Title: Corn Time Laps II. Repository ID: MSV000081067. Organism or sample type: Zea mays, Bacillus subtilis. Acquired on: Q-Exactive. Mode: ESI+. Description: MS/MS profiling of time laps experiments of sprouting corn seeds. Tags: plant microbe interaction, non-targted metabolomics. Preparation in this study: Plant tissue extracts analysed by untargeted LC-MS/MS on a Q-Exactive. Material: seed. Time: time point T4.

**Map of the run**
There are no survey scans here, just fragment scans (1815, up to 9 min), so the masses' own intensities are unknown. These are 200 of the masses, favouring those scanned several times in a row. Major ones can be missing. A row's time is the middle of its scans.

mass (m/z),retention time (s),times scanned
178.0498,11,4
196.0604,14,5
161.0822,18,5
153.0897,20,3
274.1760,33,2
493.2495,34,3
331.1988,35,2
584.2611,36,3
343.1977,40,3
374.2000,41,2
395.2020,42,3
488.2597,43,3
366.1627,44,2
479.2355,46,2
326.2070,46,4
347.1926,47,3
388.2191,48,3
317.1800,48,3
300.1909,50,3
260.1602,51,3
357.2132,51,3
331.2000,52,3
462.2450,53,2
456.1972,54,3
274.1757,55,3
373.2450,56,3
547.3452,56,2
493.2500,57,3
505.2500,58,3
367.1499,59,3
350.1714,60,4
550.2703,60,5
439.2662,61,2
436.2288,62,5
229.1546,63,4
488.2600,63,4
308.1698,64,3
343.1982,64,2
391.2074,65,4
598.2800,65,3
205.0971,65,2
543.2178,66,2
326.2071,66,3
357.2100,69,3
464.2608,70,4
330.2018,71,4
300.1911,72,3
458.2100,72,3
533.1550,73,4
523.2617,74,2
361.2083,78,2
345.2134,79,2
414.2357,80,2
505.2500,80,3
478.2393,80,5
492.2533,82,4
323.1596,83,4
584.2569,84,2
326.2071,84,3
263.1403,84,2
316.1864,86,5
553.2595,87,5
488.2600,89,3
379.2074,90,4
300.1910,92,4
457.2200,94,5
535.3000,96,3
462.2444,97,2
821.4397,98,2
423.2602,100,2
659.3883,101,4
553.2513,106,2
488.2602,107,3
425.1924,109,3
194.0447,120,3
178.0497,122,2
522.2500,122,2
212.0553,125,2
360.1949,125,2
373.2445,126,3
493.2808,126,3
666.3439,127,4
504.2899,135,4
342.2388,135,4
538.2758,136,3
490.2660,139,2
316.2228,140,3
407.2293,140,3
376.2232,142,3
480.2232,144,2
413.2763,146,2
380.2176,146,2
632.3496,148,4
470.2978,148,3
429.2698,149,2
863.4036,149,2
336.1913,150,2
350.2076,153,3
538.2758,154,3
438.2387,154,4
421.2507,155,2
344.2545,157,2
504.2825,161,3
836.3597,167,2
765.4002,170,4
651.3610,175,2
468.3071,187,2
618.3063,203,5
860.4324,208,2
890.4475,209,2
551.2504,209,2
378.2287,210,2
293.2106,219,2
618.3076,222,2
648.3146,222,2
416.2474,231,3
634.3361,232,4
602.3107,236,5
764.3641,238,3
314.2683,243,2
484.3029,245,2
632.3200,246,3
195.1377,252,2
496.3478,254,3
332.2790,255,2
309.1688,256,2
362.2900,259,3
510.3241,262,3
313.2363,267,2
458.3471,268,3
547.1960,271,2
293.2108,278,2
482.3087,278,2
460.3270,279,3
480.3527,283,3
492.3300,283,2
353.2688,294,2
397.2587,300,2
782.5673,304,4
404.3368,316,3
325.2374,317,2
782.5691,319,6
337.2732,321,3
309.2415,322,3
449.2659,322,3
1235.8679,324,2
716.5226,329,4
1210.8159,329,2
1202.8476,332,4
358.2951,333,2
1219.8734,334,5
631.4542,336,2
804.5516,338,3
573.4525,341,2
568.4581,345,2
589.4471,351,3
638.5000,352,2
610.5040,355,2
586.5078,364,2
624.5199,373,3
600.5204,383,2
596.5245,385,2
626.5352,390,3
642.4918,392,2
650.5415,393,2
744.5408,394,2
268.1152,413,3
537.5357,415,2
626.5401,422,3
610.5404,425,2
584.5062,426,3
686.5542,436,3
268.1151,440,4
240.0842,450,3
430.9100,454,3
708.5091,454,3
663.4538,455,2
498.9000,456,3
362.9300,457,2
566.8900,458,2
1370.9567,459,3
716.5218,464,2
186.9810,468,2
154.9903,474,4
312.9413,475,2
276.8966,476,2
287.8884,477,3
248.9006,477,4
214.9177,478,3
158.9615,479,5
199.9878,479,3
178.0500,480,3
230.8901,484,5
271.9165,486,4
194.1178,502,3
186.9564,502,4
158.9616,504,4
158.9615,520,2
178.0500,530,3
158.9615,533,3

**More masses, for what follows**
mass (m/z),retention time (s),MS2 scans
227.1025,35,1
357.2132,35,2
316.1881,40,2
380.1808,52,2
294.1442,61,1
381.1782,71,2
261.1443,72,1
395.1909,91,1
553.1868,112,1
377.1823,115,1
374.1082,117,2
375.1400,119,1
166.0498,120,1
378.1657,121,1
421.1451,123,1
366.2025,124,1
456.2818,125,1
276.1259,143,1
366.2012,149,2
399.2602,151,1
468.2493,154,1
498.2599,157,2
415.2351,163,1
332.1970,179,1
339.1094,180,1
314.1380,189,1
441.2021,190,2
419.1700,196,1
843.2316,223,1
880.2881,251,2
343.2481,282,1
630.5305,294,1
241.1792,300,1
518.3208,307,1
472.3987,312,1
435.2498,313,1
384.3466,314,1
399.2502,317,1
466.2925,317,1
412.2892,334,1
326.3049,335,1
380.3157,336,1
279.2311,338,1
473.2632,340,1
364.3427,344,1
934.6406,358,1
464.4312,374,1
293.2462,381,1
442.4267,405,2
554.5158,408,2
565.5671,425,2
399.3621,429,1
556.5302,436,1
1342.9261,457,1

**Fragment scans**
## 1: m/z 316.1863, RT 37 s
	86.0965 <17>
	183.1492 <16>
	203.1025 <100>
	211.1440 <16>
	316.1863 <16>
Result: [M+H]+ of C14H25N3O5; a weak lead is Ile-Pro-Ser, CCC(C)C(N)C(=O)N1CCCC1C(=O)NC(CO)C(=O)O or something close to it. Likely class: Polypeptides.
Possible structures for C14H25N3O5 [M+H]+ (probability): Ile-Pro-Ser, CCC(C)C(N)C(=O)N1CCCC1C(=O)NC(CO)C(=O)O 25% | Leu-Pro-Ser, CC(C)CC(N)C(=O)N1CCCC1C(=O)NC(CO)C(=O)O 20% | something else 55%
Peak assignments: 316.1863 = precursor | 211.1440 = C11H19N2O2+ | 203.1025 = C8H15N2O4+ | 183.1492 = C10H19N2O+ | 86.0965 = C5H12N+

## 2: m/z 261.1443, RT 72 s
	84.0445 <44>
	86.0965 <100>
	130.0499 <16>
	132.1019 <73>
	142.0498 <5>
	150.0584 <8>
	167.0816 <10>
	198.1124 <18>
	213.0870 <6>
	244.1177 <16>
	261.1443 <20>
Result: Level 2: gamma-Glutamylleucine | C11H20N2O5 | [M+H]+ | CC(C)CC(NC(=O)CCC(N)C(=O)O)C(=O)O Stereochemistry is not determined. Compound class: Carboxylic acids and derivatives.
Peak assignments: 261.1443 = precursor | 244.1177 = C11H18NO5+ (NH3 lost) | 198.1124 = C10H16NO3+ (CH5NO2 lost) | 142.0498 = C6H8NO3+ | 132.1019 = C6H14NO2+ | 130.0499 = C5H8NO3+ | 86.0965 = C5H12N+ | 84.0445 = C4H6NO+

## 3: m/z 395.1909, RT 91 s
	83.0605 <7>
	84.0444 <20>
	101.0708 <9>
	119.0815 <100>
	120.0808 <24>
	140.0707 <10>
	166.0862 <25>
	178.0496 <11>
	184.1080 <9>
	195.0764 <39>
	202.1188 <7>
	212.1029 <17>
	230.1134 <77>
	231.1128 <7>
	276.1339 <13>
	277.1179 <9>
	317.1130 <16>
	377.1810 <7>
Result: [M+H]+ of C18H26N4O6; probably Thr-Gln-Phe, CC(O)C(N)C(=O)NC(CCC(N)=O)C(=O)NC(Cc1ccccc1)C(=O)O or a near isomer.
Peak assignments: 377.1810 = C18H25N4O5+ (H2O lost) | 317.1130 = C16H17N2O5+ | 277.1179 = C14H17N2O4+ | 276.1339 = C14H18N3O3+ | 231.1128 = C13H15N2O2+ | 230.1134 = C9H16N3O4+ | 212.1029 = C9H14N3O3+ | 202.1188 = C8H16N3O3+ | 195.0764 = C9H11N2O3+ | 184.1080 = C8H14N3O2+ | 178.0496 = C9H8NO3+ | 166.0862 = C9H12NO2+ | 140.0707 = C7H10NO2+ | 120.0808 = C8H10N+ | 119.0815 = C4H11N2O2+ | 101.0708 = C4H9N2O+ | 84.0444 = C4H6NO+ | 83.0605 = C4H7N2+

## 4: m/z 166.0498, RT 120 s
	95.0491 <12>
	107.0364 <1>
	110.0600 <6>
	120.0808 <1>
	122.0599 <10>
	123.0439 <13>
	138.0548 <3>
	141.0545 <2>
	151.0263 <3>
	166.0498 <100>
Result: C8H7NO3, [M+H]+: Coixol or an isomer (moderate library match). COc1ccc2[nH]c(=O)oc2c1. Belongs to Organoheterocyclic compounds > Benzoxazoles.
Peak assignments: 166.0498 = precursor | 151.0263 = C7H5NO3+• | 138.0548 = C7H8NO2+ (CO lost) | 123.0439 = C7H7O2+ (HNCO lost) | 122.0599 = C7H8NO+ (CO2 lost) | 110.0600 = C6H8NO+ (C2O2 lost) | 95.0491 = C6H7O+ (C2HNO2 lost)

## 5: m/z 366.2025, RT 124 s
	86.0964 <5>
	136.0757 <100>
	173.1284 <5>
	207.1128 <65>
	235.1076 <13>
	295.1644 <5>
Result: [M+H]+ of C18H27N3O5; a weak lead is Ala-Tyr-Leu, CC(C)CC(NC(=O)C(Cc1ccc(O)cc1)NC(=O)C(C)N)C(=O)O or something close to it.
Peak assignments: 295.1644 = C15H23N2O4+ (C3H5NO lost) | 235.1076 = C12H15N2O3+ | 207.1128 = C11H15N2O2+ | 173.1284 = C8H17N2O2+ | 136.0757 = C8H10NO+ | 86.0964 = C5H12N+

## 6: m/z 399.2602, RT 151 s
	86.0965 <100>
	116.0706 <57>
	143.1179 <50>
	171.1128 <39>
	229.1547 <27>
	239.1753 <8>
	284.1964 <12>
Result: [M+H]+ of C19H34N4O5; a weak lead is Ile-Gly-Leu-Pro, CCC(C)C(N)C(=O)NCC(=O)NC(CC(C)C)C(=O)N1CCCC1C(=O)O or something close to it.
Peak assignments: 284.1964 = C14H26N3O3+ | 239.1753 = C13H23N2O2+ | 229.1547 = C11H21N2O3+ | 171.1128 = C8H15N2O2+ | 143.1179 = C7H15N2O+ | 116.0706 = C5H10NO2+ | 86.0965 = C5H12N+

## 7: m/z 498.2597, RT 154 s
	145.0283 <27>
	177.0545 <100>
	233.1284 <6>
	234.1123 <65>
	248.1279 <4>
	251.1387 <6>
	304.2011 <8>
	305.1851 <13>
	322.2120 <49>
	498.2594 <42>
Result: C27H35N3O6, seen as [M+H]+. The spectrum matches Di-feruloyl-spermidine, COc1cc(C=CC(=O)NCCCCNCCCNC(=O)C=Cc2ccc(O)c(OC)c2)ccc1O (MSI level 2).
Peak assignments: 498.2594 = precursor | 322.2120 = C17H28N3O3+ | 305.1851 = C17H25N2O3+ | 234.1123 = C13H16NO3+ (piece *CCCNC(=O)C=Cc1ccc(O)c(OC)c1) | 177.0545 = C10H9O3+ feruloyl acylium | 145.0283 = C9H5O2+

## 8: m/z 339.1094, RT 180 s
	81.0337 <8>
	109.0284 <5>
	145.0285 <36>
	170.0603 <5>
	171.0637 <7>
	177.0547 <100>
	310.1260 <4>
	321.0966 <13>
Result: [M+H-H2O]+ of C16H20O9; a weak lead is HY-N2723, COc1cc(C=CC(=O)OCC2OC(O)C(O)C(O)C2O)ccc1O or something close to it. Likely class: Cinnamic acids and derivatives.
Possible structures for C16H20O9 [M+H-H2O]+ (probability): HY-N2723, COc1cc(C=CC(=O)OCC2OC(O)C(O)C(O)C2O)ccc1O 19% | Feruloyl Hexoside, COc1cc(C=CC(=O)OC2OC(CO)C(O)C(O)C2O)ccc1O 14% | something else 67%
Peak assignments: 321.0966 = C16H17O7+ (H2O lost) | 177.0547 = C10H9O3+ | 145.0285 = C9H5O2+ | 109.0284 = C6H5O2+ | 81.0337 = C5H5O+

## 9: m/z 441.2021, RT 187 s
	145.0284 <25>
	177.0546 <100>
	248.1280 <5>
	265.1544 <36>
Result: [M+H]+ of C24H28N2O6. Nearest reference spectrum Diferuloyl putrescine, COc1cc(C=CC(=O)NCCCCNC(=O)C=Cc2ccc(O)c(OC)c2)ccc1O; the fit is partial, so an isomer is as likely.
Peak assignments: 265.1544 = C14H21N2O3+ | 248.1280 = C14H18NO3+ | 177.0546 = C10H9O3+ | 145.0284 = C9H5O2+

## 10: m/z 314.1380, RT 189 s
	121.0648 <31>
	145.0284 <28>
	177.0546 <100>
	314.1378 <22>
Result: Putatively feruloyltyramine (C18H19NO4, [M+H]+): COc1cc(C=CC(=O)NCCc2ccc(O)cc2)ccc1O Isomers are not excluded. Belongs to Benzenoids > Phenols.
Peak assignments: 314.1378 = precursor | 177.0546 = C10H9O3+ feruloyl acylium | 145.0284 = C9H5O2+ | 121.0648 = C8H9O+ (piece *CCc1ccc(O)cc1)

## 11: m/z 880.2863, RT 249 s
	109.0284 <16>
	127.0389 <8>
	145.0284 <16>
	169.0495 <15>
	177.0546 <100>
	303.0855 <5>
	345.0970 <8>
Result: [M+NH4]+ of C40H46O21; a weak lead is COc1cc(C=CC(=O)OCC2OC(COC(C)=O)(OC3OC(COC(C)=O)C(O)C(OC(C)=O)C3OC(C)=O)C(OC(=O)C=Cc3ccc(O)c(OC)c3)C2O)ccc1O or something close to it. Likely class: Carboxylic acids and derivatives.
Peak assignments: 345.0970 = C18H17O7+ | 303.0855 = C16H15O6+ | 177.0546 = C10H9O3+ | 169.0495 = C8H9O4+ | 145.0284 = C9H5O2+ | 127.0389 = C6H7O3+ | 109.0284 = C6H5O2+

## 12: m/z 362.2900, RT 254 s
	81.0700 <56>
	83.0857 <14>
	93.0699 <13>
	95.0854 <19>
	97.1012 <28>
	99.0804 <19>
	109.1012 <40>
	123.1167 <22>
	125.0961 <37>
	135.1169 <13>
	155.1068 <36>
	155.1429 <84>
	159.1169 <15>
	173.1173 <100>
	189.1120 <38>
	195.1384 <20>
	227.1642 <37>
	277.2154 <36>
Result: A weak lead: FA 19:1;O3, C19H36O5, [M+NH4]+.
Peak assignments: 277.2154 = C18H29O2+ | 195.1384 = C12H19O2+ | 189.1120 = C9H17O4+ | 173.1173 = C9H17O3+ | 159.1169 = C12H15+ | 155.1429 = C10H19O+ | 155.1068 = C9H15O2+ | 135.1169 = C10H15+ | 125.0961 = C8H13O+ | 123.1167 = C9H15+ | 109.1012 = C8H13+ | 99.0804 = C6H11O+ | 97.1012 = C7H13+ | 95.0854 = C7H11+ | 93.0699 = C7H9+ | 83.0857 = C6H11+ | 81.0700 = C6H9+

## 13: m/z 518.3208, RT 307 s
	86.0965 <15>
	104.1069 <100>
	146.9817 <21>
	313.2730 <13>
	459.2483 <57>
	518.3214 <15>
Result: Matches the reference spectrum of LPC 16:0: C24H50NO7P, ion [M+Na]+.
Peak assignments: 518.3214 = precursor | 459.2483 = C21H41NaO7P+ (C3H9N lost) | 313.2730 = C19H37O3+ | 146.9817 = C2H5NaO4P+ | 104.1069 = C5H14NO+ | 86.0965 = C5H12N+

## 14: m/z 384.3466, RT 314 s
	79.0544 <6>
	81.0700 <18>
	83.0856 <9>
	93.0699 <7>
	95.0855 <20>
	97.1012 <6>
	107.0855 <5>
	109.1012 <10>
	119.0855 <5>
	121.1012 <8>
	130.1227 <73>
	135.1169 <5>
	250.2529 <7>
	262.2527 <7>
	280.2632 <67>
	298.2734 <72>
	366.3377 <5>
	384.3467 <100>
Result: A weak lead: Cer 23:1;O2, C23H45NO3, [M+H]+.
Peak assignments: 384.3467 = precursor | 366.3377 = C23H44NO2+ (H2O lost) | 298.2734 = C18H36NO2+ (C5H10O lost) | 280.2632 = C18H34NO+ | 250.2529 = C17H32N+ | 135.1169 = C10H15+ | 130.1227 = C7H16NO+ | 121.1012 = C9H13+ | 119.0855 = C9H11+ | 109.1012 = C8H13+ | 107.0855 = C8H11+ | 97.1012 = C7H13+ | 95.0855 = C7H11+ | 93.0699 = C7H9+ | 83.0856 = C6H11+ | 81.0700 = C6H9+ | 79.0544 = C6H7+

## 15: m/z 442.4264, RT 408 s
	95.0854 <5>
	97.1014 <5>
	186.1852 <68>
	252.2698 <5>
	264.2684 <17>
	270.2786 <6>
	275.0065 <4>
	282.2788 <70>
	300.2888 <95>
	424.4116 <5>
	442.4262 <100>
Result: Likely the lipid Cer 27:0;O2 (C27H55NO3, [M+H]+).
Peak assignments: 442.4262 = precursor | 300.2888 = C18H38NO2+ | 282.2788 = C18H36NO+ | 270.2786 = C17H36NO+ | 252.2698 = C17H34N+ | 186.1852 = C11H24NO+ | 97.1014 = C7H13+ | 95.0854 = C7H11+

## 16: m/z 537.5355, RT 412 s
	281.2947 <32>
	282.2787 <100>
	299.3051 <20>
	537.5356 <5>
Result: [M+H]+ of C34H68N2O2; probably N-[2-(hexadecanoylamino)ethyl]hexadecanamide, CCCCCCCCCCCCCCCC(=O)NCCNC(=O)CCCCCCCCCCCCCCC or a near isomer. Likely class: Fatty Acyls.
Peak assignments: 537.5356 = precursor | 299.3051 = C18H39N2O+ | 282.2787 = C18H36NO+ | 281.2947 = C18H37N2+

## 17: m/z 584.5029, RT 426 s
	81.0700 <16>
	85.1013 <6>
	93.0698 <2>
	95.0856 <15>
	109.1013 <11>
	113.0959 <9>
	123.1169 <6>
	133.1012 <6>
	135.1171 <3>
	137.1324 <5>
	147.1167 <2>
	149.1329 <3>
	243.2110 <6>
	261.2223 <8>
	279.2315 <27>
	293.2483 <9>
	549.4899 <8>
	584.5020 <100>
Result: A weak lead: Cer 36:3;O2, C36H67NO3, [M+Na]+. This ion alone may not settle the call.
Peak assignments: 584.5020 = precursor | 293.2483 = C19H33O2+ | 279.2315 = C18H31O2+ | 261.2223 = C18H29O+ | 243.2110 = C18H27+ | 149.1329 = C11H17+ | 147.1167 = C11H15+ | 137.1324 = C10H17+ | 135.1171 = C10H15+ | 133.1012 = C10H13+ | 123.1169 = C9H15+ | 113.0959 = C7H13O+ | 109.1013 = C8H13+ | 95.0856 = C7H11+ | 93.0698 = C7H9+ | 85.1013 = C6H13+ | 81.0700 = C6H9+

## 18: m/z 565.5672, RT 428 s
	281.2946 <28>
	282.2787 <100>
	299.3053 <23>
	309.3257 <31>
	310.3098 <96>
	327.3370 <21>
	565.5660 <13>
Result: [M+H]+ of C36H72N2O2; probably N-[2-(hexadecanoylamino)ethyl]octadecanamide, CCCCCCCCCCCCCCCCCC(=O)NCCNC(=O)CCCCCCCCCCCCCCC or a near isomer.
Peak assignments: 565.5660 = precursor | 327.3370 = C20H43N2O+ | 310.3098 = C20H40NO+ | 309.3257 = C20H41N2+ | 299.3053 = C18H39N2O+ | 282.2787 = C18H36NO+ | 281.2946 = C18H37N2+

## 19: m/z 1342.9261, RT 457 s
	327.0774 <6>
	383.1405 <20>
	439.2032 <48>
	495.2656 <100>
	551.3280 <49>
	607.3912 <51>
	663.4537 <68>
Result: Tentatively Tris(2,4-di-tert-butylphenyl)phosphate, CC(C)(C)c1ccc(OP(=O)(Oc2ccc(C(C)(C)C)cc2C(C)(C)C)Oc2ccc(C(C)(C)C)cc2C(C)(C)C)c(C(C)(C)C)c1 (C42H63O4P, [2M+NH4]+). This ion alone may not settle the call.
Peak assignments: 439.2032 = C26H32O4P+ | 383.1405 = C22H24O4P+ | 327.0774 = C18H16O4P+

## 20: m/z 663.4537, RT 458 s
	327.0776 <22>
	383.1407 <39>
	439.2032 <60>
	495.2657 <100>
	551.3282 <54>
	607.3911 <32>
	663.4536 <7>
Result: Comes out with scan 19, and the two masses fit one molecule, C42H63O4P, as [2M+NH4]+ there and [M+H]+ here. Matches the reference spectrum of Tris(2,4-di-tert-butylphenyl)phosphate. Formula C42H63O4P, ion [M+H]+, structure CC(C)(C)c1ccc(OP(=O)(Oc2ccc(C(C)(C)C)cc2C(C)(C)C)Oc2ccc(C(C)(C)C)cc2C(C)(C)C)c(C(C)(C)C)c1. Stereochemistry is not determined. Class: Organic acids and derivatives / Organic phosphoric acids and derivatives.
Peak assignments: 663.4536 = precursor | 607.3911 = C38H56O4P+ (C4H8 lost) | 551.3282 = C34H48O4P+ | 495.2657 = C30H40O4P+ | 439.2032 = C26H32O4P+ | 383.1407 = C22H24O4P+

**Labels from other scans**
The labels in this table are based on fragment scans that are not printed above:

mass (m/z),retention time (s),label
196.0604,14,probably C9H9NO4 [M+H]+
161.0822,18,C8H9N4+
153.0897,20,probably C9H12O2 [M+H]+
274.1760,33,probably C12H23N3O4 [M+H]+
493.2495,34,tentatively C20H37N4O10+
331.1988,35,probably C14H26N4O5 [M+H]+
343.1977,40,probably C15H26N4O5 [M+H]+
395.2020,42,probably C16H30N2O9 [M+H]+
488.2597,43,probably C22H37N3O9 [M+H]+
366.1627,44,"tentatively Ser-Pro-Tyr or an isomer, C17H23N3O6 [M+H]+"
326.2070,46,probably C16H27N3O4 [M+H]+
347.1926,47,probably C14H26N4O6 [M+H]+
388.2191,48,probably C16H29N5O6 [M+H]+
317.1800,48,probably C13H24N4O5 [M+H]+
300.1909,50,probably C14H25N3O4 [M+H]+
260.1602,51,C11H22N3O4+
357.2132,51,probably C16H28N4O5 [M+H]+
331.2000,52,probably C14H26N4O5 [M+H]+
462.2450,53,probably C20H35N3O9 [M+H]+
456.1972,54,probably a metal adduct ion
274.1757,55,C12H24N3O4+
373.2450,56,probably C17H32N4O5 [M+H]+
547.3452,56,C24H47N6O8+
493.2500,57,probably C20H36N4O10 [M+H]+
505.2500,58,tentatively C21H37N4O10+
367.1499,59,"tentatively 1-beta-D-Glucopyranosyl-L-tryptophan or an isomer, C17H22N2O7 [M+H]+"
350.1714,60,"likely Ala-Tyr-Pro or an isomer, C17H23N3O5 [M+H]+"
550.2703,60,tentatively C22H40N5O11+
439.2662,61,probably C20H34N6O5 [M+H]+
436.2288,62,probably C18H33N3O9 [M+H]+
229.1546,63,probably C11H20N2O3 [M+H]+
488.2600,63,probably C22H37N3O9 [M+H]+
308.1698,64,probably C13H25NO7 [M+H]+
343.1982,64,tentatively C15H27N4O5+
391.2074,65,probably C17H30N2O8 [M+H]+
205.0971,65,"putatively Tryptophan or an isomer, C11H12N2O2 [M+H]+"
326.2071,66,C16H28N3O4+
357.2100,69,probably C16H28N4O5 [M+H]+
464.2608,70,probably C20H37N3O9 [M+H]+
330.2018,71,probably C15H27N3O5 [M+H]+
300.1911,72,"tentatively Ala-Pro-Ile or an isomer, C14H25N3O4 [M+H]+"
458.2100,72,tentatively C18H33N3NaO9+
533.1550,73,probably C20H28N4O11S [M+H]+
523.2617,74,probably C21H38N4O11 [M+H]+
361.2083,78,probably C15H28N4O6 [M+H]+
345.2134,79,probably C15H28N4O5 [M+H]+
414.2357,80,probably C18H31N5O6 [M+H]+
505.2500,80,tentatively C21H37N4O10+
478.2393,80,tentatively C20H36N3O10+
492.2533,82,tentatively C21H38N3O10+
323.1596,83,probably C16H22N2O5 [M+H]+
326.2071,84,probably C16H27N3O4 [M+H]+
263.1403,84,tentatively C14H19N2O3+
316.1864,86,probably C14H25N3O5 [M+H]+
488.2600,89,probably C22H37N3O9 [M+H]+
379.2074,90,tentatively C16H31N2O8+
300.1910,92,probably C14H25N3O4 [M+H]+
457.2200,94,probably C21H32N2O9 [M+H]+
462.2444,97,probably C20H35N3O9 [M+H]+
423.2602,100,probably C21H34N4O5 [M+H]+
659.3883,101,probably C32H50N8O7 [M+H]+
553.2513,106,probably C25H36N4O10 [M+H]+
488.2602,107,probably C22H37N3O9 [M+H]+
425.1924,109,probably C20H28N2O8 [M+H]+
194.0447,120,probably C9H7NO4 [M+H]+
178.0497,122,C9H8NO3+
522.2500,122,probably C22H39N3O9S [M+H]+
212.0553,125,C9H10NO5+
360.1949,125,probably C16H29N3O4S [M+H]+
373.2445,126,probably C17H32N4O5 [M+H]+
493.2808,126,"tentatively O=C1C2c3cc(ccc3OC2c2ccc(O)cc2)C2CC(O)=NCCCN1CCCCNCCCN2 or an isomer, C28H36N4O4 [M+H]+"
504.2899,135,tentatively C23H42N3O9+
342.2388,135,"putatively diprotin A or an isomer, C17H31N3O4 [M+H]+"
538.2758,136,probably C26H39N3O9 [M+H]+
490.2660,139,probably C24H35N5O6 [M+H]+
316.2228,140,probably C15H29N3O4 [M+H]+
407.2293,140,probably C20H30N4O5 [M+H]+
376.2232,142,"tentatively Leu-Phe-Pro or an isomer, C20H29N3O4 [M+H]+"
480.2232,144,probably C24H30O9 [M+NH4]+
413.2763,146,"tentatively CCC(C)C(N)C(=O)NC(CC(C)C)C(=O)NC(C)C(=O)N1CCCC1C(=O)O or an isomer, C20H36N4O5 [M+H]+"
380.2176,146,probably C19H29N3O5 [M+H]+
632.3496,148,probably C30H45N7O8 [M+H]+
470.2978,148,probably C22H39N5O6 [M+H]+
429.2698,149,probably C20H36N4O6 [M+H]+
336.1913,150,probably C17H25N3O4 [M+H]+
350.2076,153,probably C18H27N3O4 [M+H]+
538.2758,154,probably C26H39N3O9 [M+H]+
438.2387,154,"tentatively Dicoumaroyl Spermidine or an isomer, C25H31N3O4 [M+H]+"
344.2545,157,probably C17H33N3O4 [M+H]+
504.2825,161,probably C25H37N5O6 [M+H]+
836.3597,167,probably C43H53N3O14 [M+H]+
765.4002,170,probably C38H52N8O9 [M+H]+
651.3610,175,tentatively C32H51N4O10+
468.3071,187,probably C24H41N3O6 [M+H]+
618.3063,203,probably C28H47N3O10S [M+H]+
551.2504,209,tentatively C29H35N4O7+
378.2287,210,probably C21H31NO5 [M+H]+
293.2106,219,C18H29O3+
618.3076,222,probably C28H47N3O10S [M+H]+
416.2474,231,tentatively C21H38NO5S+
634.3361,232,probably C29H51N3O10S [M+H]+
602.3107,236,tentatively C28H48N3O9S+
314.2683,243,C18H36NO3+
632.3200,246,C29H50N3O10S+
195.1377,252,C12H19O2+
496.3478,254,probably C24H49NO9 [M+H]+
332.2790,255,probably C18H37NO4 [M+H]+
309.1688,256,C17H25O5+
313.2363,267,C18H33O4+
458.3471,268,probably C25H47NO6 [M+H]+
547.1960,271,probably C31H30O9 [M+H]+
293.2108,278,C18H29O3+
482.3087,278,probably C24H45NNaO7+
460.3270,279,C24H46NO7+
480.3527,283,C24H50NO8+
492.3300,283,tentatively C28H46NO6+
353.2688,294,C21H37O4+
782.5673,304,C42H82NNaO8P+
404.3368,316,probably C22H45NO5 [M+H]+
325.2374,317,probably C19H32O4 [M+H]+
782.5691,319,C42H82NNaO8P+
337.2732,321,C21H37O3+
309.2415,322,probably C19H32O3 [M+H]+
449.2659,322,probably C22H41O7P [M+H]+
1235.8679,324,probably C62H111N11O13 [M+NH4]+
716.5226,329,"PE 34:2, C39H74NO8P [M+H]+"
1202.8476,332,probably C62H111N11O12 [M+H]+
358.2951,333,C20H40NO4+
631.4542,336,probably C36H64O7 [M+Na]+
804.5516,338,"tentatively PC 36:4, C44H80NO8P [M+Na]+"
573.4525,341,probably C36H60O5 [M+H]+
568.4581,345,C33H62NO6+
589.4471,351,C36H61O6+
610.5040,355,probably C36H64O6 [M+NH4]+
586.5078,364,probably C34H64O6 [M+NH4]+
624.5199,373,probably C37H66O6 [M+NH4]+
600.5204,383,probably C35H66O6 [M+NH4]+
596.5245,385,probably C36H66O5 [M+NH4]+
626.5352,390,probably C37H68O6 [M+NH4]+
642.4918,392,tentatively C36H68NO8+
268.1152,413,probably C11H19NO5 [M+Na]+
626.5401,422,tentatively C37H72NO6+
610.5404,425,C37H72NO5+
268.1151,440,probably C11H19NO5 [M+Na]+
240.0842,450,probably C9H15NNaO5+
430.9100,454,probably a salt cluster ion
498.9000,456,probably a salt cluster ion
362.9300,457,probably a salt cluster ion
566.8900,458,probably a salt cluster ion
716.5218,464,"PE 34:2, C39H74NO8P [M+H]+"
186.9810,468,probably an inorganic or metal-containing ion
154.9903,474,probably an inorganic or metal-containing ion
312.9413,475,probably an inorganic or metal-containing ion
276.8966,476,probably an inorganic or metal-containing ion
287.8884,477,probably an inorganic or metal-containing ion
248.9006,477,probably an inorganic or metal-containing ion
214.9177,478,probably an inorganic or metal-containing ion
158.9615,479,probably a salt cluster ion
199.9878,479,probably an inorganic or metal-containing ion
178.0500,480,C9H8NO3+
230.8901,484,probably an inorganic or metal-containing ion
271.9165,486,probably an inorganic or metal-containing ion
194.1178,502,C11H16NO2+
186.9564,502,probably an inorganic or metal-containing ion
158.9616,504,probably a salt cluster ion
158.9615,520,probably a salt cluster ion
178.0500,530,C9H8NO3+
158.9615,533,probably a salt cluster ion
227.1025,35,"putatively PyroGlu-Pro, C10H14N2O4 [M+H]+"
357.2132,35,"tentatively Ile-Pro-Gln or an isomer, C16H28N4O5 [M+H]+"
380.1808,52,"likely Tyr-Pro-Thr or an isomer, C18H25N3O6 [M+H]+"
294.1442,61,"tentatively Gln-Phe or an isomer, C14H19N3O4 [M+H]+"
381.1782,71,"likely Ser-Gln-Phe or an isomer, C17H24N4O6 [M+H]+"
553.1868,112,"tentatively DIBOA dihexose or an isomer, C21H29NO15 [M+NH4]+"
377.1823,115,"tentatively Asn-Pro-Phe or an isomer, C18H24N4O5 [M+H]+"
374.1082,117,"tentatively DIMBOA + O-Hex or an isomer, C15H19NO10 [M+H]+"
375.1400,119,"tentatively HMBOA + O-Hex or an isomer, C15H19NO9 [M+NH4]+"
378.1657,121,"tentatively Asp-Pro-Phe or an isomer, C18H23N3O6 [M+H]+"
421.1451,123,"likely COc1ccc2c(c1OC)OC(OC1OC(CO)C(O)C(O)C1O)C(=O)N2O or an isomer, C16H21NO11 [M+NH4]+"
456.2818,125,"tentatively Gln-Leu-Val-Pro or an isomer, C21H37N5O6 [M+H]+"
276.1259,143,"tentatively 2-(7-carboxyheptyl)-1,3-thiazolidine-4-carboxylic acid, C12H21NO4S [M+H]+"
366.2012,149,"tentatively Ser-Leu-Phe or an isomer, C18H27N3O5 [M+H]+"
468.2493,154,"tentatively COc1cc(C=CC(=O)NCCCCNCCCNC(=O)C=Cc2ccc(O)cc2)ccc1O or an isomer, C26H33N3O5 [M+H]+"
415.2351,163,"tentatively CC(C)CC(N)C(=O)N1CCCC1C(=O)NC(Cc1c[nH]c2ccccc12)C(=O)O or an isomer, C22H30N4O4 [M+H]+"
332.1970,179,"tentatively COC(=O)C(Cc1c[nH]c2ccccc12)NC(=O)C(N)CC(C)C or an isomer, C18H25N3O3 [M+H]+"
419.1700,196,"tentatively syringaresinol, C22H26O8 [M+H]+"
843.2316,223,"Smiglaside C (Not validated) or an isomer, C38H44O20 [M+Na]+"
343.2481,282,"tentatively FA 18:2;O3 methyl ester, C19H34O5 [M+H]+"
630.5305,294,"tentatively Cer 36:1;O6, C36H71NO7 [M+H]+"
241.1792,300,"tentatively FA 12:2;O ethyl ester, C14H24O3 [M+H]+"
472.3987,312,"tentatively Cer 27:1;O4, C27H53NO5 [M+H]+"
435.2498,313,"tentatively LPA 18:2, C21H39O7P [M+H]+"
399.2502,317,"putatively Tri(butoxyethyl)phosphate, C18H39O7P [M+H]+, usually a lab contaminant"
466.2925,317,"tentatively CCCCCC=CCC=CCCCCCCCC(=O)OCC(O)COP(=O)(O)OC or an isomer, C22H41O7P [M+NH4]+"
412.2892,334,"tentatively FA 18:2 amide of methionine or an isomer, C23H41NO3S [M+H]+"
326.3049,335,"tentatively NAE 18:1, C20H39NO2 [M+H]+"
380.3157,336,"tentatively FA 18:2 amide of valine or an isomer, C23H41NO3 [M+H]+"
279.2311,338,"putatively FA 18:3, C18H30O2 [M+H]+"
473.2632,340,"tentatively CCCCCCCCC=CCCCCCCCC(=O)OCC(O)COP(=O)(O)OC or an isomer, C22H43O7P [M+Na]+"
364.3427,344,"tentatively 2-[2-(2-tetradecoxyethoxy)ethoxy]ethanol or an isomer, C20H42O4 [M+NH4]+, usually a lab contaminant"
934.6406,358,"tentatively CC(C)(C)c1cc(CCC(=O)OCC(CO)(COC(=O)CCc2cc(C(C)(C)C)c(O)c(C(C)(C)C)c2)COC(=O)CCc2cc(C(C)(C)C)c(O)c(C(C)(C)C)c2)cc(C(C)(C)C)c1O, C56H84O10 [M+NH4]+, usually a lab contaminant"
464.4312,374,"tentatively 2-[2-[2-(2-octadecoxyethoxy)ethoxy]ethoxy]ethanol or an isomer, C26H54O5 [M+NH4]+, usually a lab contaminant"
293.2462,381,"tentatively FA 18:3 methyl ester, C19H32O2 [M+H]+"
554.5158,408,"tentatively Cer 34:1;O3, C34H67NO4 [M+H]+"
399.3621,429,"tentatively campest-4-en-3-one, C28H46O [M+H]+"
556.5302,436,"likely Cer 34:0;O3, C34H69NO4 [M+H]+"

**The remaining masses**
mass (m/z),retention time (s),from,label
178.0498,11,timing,probably [M+H-H2O]+ of the molecule that gives 196.0604 (C9H9NO4)
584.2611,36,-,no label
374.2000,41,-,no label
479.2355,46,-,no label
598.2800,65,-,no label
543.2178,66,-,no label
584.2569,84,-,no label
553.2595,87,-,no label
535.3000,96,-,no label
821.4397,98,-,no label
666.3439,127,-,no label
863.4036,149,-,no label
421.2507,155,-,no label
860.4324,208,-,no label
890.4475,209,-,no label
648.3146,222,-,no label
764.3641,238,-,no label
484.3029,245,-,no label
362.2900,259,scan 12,"tentatively FA 19:1;O3, C19H36O5 [M+NH4]+"
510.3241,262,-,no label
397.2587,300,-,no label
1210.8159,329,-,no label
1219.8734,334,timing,probably [M+NH4]+ of the molecule that gives 1202.8476 (C62H111N11O12)
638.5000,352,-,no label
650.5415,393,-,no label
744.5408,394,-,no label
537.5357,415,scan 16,"likely N-[2-(hexadecanoylamino)ethyl]hexadecanamide or an isomer, C34H68N2O2 [M+H]+, usually a lab contaminant"
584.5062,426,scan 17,"tentatively Cer 36:3;O2, C36H67NO3 [M+Na]+"
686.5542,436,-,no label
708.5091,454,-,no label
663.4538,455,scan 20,"putatively Tris(2,4-di-tert-butylphenyl)phosphate, C42H63O4P [M+H]+, usually a lab contaminant"
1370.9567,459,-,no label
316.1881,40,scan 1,"tentatively Ile-Pro-Ser or an isomer, C14H25N3O5 [M+H]+"
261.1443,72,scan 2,"putatively gamma-Glutamylleucine or an isomer, C11H20N2O5 [M+H]+"
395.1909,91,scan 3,"likely Thr-Gln-Phe or an isomer, C18H26N4O6 [M+H]+"
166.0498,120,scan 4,"tentatively Coixol or an isomer, C8H7NO3 [M+H]+"
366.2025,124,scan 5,"tentatively Ala-Tyr-Leu or an isomer, C18H27N3O5 [M+H]+"
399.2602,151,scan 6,"tentatively Ile-Gly-Leu-Pro or an isomer, C19H34N4O5 [M+H]+"
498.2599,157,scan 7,"putatively Di-feruloyl-spermidine, C27H35N3O6 [M+H]+"
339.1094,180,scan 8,"tentatively HY-N2723 or an isomer, C16H20O9 [M+H-H2O]+"
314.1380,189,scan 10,"putatively feruloyltyramine, C18H19NO4 [M+H]+"
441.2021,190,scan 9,"tentatively Diferuloyl putrescine or an isomer, C24H28N2O6 [M+H]+"
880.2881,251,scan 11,"tentatively COc1cc(C=CC(=O)OCC2OC(COC(C)=O)(OC3OC(COC(C)=O)C(O)C(OC(C)=O)C3OC(C)=O)C(OC(=O)C=Cc3ccc(O)c(OC)c3)C2O)ccc1O or an isomer, C40H46O21 [M+NH4]+"
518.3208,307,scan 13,"putatively LPC 16:0, C24H50NO7P [M+Na]+"
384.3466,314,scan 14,"tentatively Cer 23:1;O2, C23H45NO3 [M+H]+"
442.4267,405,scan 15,"likely Cer 27:0;O2, C27H55NO3 [M+H]+"
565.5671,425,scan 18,"likely N-[2-(hexadecanoylamino)ethyl]octadecanamide or an isomer, C36H72N2O2 [M+H]+, usually a lab contaminant"
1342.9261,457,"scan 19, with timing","probably [2M+NH4]+ of the molecule that gives 663.4538 (putatively Tris(2,4-di-tert-butylphenyl)phosphate), usually a lab contaminant"

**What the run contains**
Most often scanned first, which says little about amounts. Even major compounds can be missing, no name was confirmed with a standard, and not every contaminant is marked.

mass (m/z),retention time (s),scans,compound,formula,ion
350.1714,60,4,likely Ala-Tyr-Pro or an isomer,C17H23N3O5,[M+H]+
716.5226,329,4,PE 34:2,C39H74NO8P,[M+H]+
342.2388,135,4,putatively diprotin A or an isomer,C17H31N3O4,[M+H]+
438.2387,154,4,tentatively Dicoumaroyl Spermidine or an isomer,C25H31N3O4,[M+H]+
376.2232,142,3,tentatively Leu-Phe-Pro or an isomer,C20H29N3O4,[M+H]+
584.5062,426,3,tentatively Cer 36:3;O2,C36H67NO3,[M+Na]+
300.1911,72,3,tentatively Ala-Pro-Ile or an isomer,C14H25N3O4,[M+H]+
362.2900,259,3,tentatively FA 19:1;O3,C19H36O5,[M+NH4]+
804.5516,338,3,tentatively PC 36:4,C44H80NO8P,[M+Na]+
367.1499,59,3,tentatively 1-beta-D-Glucopyranosyl-L-tryptophan or an isomer,C17H22N2O7,[M+H]+
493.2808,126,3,tentatively O=C1C2c3cc(ccc3OC2c2ccc(O)cc2)C2CC(O)=NCCCN1CCCCNCCCN2 or an isomer,C28H36N4O4,[M+H]+
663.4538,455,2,"putatively Tris(2,4-di-tert-butylphenyl)phosphate, usually a lab contaminant",C42H63O4P,[M+H]+
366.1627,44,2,tentatively Ser-Pro-Tyr or an isomer,C17H23N3O6,[M+H]+
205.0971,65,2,putatively Tryptophan or an isomer,C11H12N2O2,[M+H]+
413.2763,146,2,tentatively CCC(C)C(N)C(=O)NC(CC(C)C)C(=O)NC(C)C(=O)N1CCCC1C(=O)O or an isomer,C20H36N4O5,[M+H]+
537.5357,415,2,"likely N-[2-(hexadecanoylamino)ethyl]hexadecanamide or an isomer, usually a lab contaminant",C34H68N2O2,[M+H]+
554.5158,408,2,tentatively Cer 34:1;O3,C34H67NO4,[M+H]+
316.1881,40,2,tentatively Ile-Pro-Ser or an isomer,C14H25N3O5,[M+H]+
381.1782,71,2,likely Ser-Gln-Phe or an isomer,C17H24N4O6,[M+H]+
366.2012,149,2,tentatively Ser-Leu-Phe or an isomer,C18H27N3O5,[M+H]+
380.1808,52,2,likely Tyr-Pro-Thr or an isomer,C18H25N3O6,[M+H]+
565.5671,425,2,"likely N-[2-(hexadecanoylamino)ethyl]octadecanamide or an isomer, usually a lab contaminant",C36H72N2O2,[M+H]+
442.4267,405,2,likely Cer 27:0;O2,C27H55NO3,[M+H]+
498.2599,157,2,putatively Di-feruloyl-spermidine,C27H35N3O6,[M+H]+
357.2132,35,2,tentatively Ile-Pro-Gln or an isomer,C16H28N4O5,[M+H]+
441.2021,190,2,tentatively Diferuloyl putrescine or an isomer,C24H28N2O6,[M+H]+
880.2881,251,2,tentatively COc1cc(C=CC(=O)OCC2OC(COC(C)=O)(OC3OC(COC(C)=O)C(O)C(OC(C)=O)C3OC(C)=O)C(OC(=O)C=Cc3ccc(O)c(OC)c3)C2O)ccc1O or an isomer,C40H46O21,[M+NH4]+
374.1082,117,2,tentatively DIMBOA + O-Hex or an isomer,C15H19NO10,[M+H]+
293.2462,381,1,tentatively FA 18:3 methyl ester,C19H32O2,[M+H]+
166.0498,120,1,tentatively Coixol or an isomer,C8H7NO3,[M+H]+
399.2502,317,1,"putatively Tri(butoxyethyl)phosphate, usually a lab contaminant",C18H39O7P,[M+H]+
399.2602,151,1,tentatively Ile-Gly-Leu-Pro or an isomer,C19H34N4O5,[M+H]+
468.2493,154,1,tentatively COc1cc(C=CC(=O)NCCCCNCCCNC(=O)C=Cc2ccc(O)cc2)ccc1O or an isomer,C26H33N3O5,[M+H]+
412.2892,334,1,tentatively FA 18:2 amide of methionine or an isomer,C23H41NO3S,[M+H]+
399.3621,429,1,tentatively campest-4-en-3-one,C28H46O,[M+H]+
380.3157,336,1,tentatively FA 18:2 amide of valine or an isomer,C23H41NO3,[M+H]+
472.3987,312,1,tentatively Cer 27:1;O4,C27H53NO5,[M+H]+
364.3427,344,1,"tentatively 2-[2-(2-tetradecoxyethoxy)ethoxy]ethanol or an isomer, usually a lab contaminant",C20H42O4,[M+NH4]+
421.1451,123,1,likely COc1ccc2c(c1OC)OC(OC1OC(CO)C(O)C(O)C1O)C(=O)N2O or an isomer,C16H21NO11,[M+NH4]+
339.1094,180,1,tentatively HY-N2723 or an isomer,C16H20O9,[M+H-H2O]+
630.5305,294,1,tentatively Cer 36:1;O6,C36H71NO7,[M+H]+
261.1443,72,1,putatively gamma-Glutamylleucine or an isomer,C11H20N2O5,[M+H]+
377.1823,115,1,tentatively Asn-Pro-Phe or an isomer,C18H24N4O5,[M+H]+
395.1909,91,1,likely Thr-Gln-Phe or an isomer,C18H26N4O6,[M+H]+
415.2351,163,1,tentatively CC(C)CC(N)C(=O)N1CCCC1C(=O)NC(Cc1c[nH]c2ccccc12)C(=O)O or an isomer,C22H30N4O4,[M+H]+
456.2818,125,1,tentatively Gln-Leu-Val-Pro or an isomer,C21H37N5O6,[M+H]+
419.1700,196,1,tentatively syringaresinol,C22H26O8,[M+H]+
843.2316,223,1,Smiglaside C (Not validated) or an isomer,C38H44O20,[M+Na]+
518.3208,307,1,putatively LPC 16:0,C24H50NO7P,[M+Na]+
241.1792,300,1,tentatively FA 12:2;O ethyl ester,C14H24O3,[M+H]+
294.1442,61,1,tentatively Gln-Phe or an isomer,C14H19N3O4,[M+H]+
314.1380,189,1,putatively feruloyltyramine,C18H19NO4,[M+H]+
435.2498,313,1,tentatively LPA 18:2,C21H39O7P,[M+H]+
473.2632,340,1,tentatively CCCCCCCCC=CCCCCCCCC(=O)OCC(O)COP(=O)(O)OC or an isomer,C22H43O7P,[M+Na]+
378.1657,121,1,tentatively Asp-Pro-Phe or an isomer,C18H23N3O6,[M+H]+
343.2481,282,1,tentatively FA 18:2;O3 methyl ester,C19H34O5,[M+H]+
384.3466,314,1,tentatively Cer 23:1;O2,C23H45NO3,[M+H]+
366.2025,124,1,tentatively Ala-Tyr-Leu or an isomer,C18H27N3O5,[M+H]+
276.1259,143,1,"tentatively 2-(7-carboxyheptyl)-1,3-thiazolidine-4-carboxylic acid",C12H21NO4S,[M+H]+
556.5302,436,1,likely Cer 34:0;O3,C34H69NO4,[M+H]+
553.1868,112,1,tentatively DIBOA dihexose or an isomer,C21H29NO15,[M+NH4]+
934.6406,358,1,"tentatively CC(C)(C)c1cc(CCC(=O)OCC(CO)(COC(=O)CCc2cc(C(C)(C)C)c(O)c(C(C)(C)C)c2)COC(=O)CCc2cc(C(C)(C)C)c(O)c(C(C)(C)C)c2)cc(C(C)(C)C)c1O, usually a lab contaminant",C56H84O10,[M+NH4]+
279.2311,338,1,putatively FA 18:3,C18H30O2,[M+H]+
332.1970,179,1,tentatively COC(=O)C(Cc1c[nH]c2ccccc12)NC(=O)C(N)CC(C)C or an isomer,C18H25N3O3,[M+H]+
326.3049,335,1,tentatively NAE 18:1,C20H39NO2,[M+H]+
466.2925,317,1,tentatively CCCCCC=CCC=CCCCCCCCC(=O)OCC(O)COP(=O)(O)OC or an isomer,C22H41O7P,[M+NH4]+
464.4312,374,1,"tentatively 2-[2-[2-(2-octadecoxyethoxy)ethoxy]ethoxy]ethanol or an isomer, usually a lab contaminant",C26H54O5,[M+NH4]+
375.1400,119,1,tentatively HMBOA + O-Hex or an isomer,C15H19NO9,[M+NH4]+
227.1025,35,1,putatively PyroGlu-Pro,C10H14N2O4,[M+H]+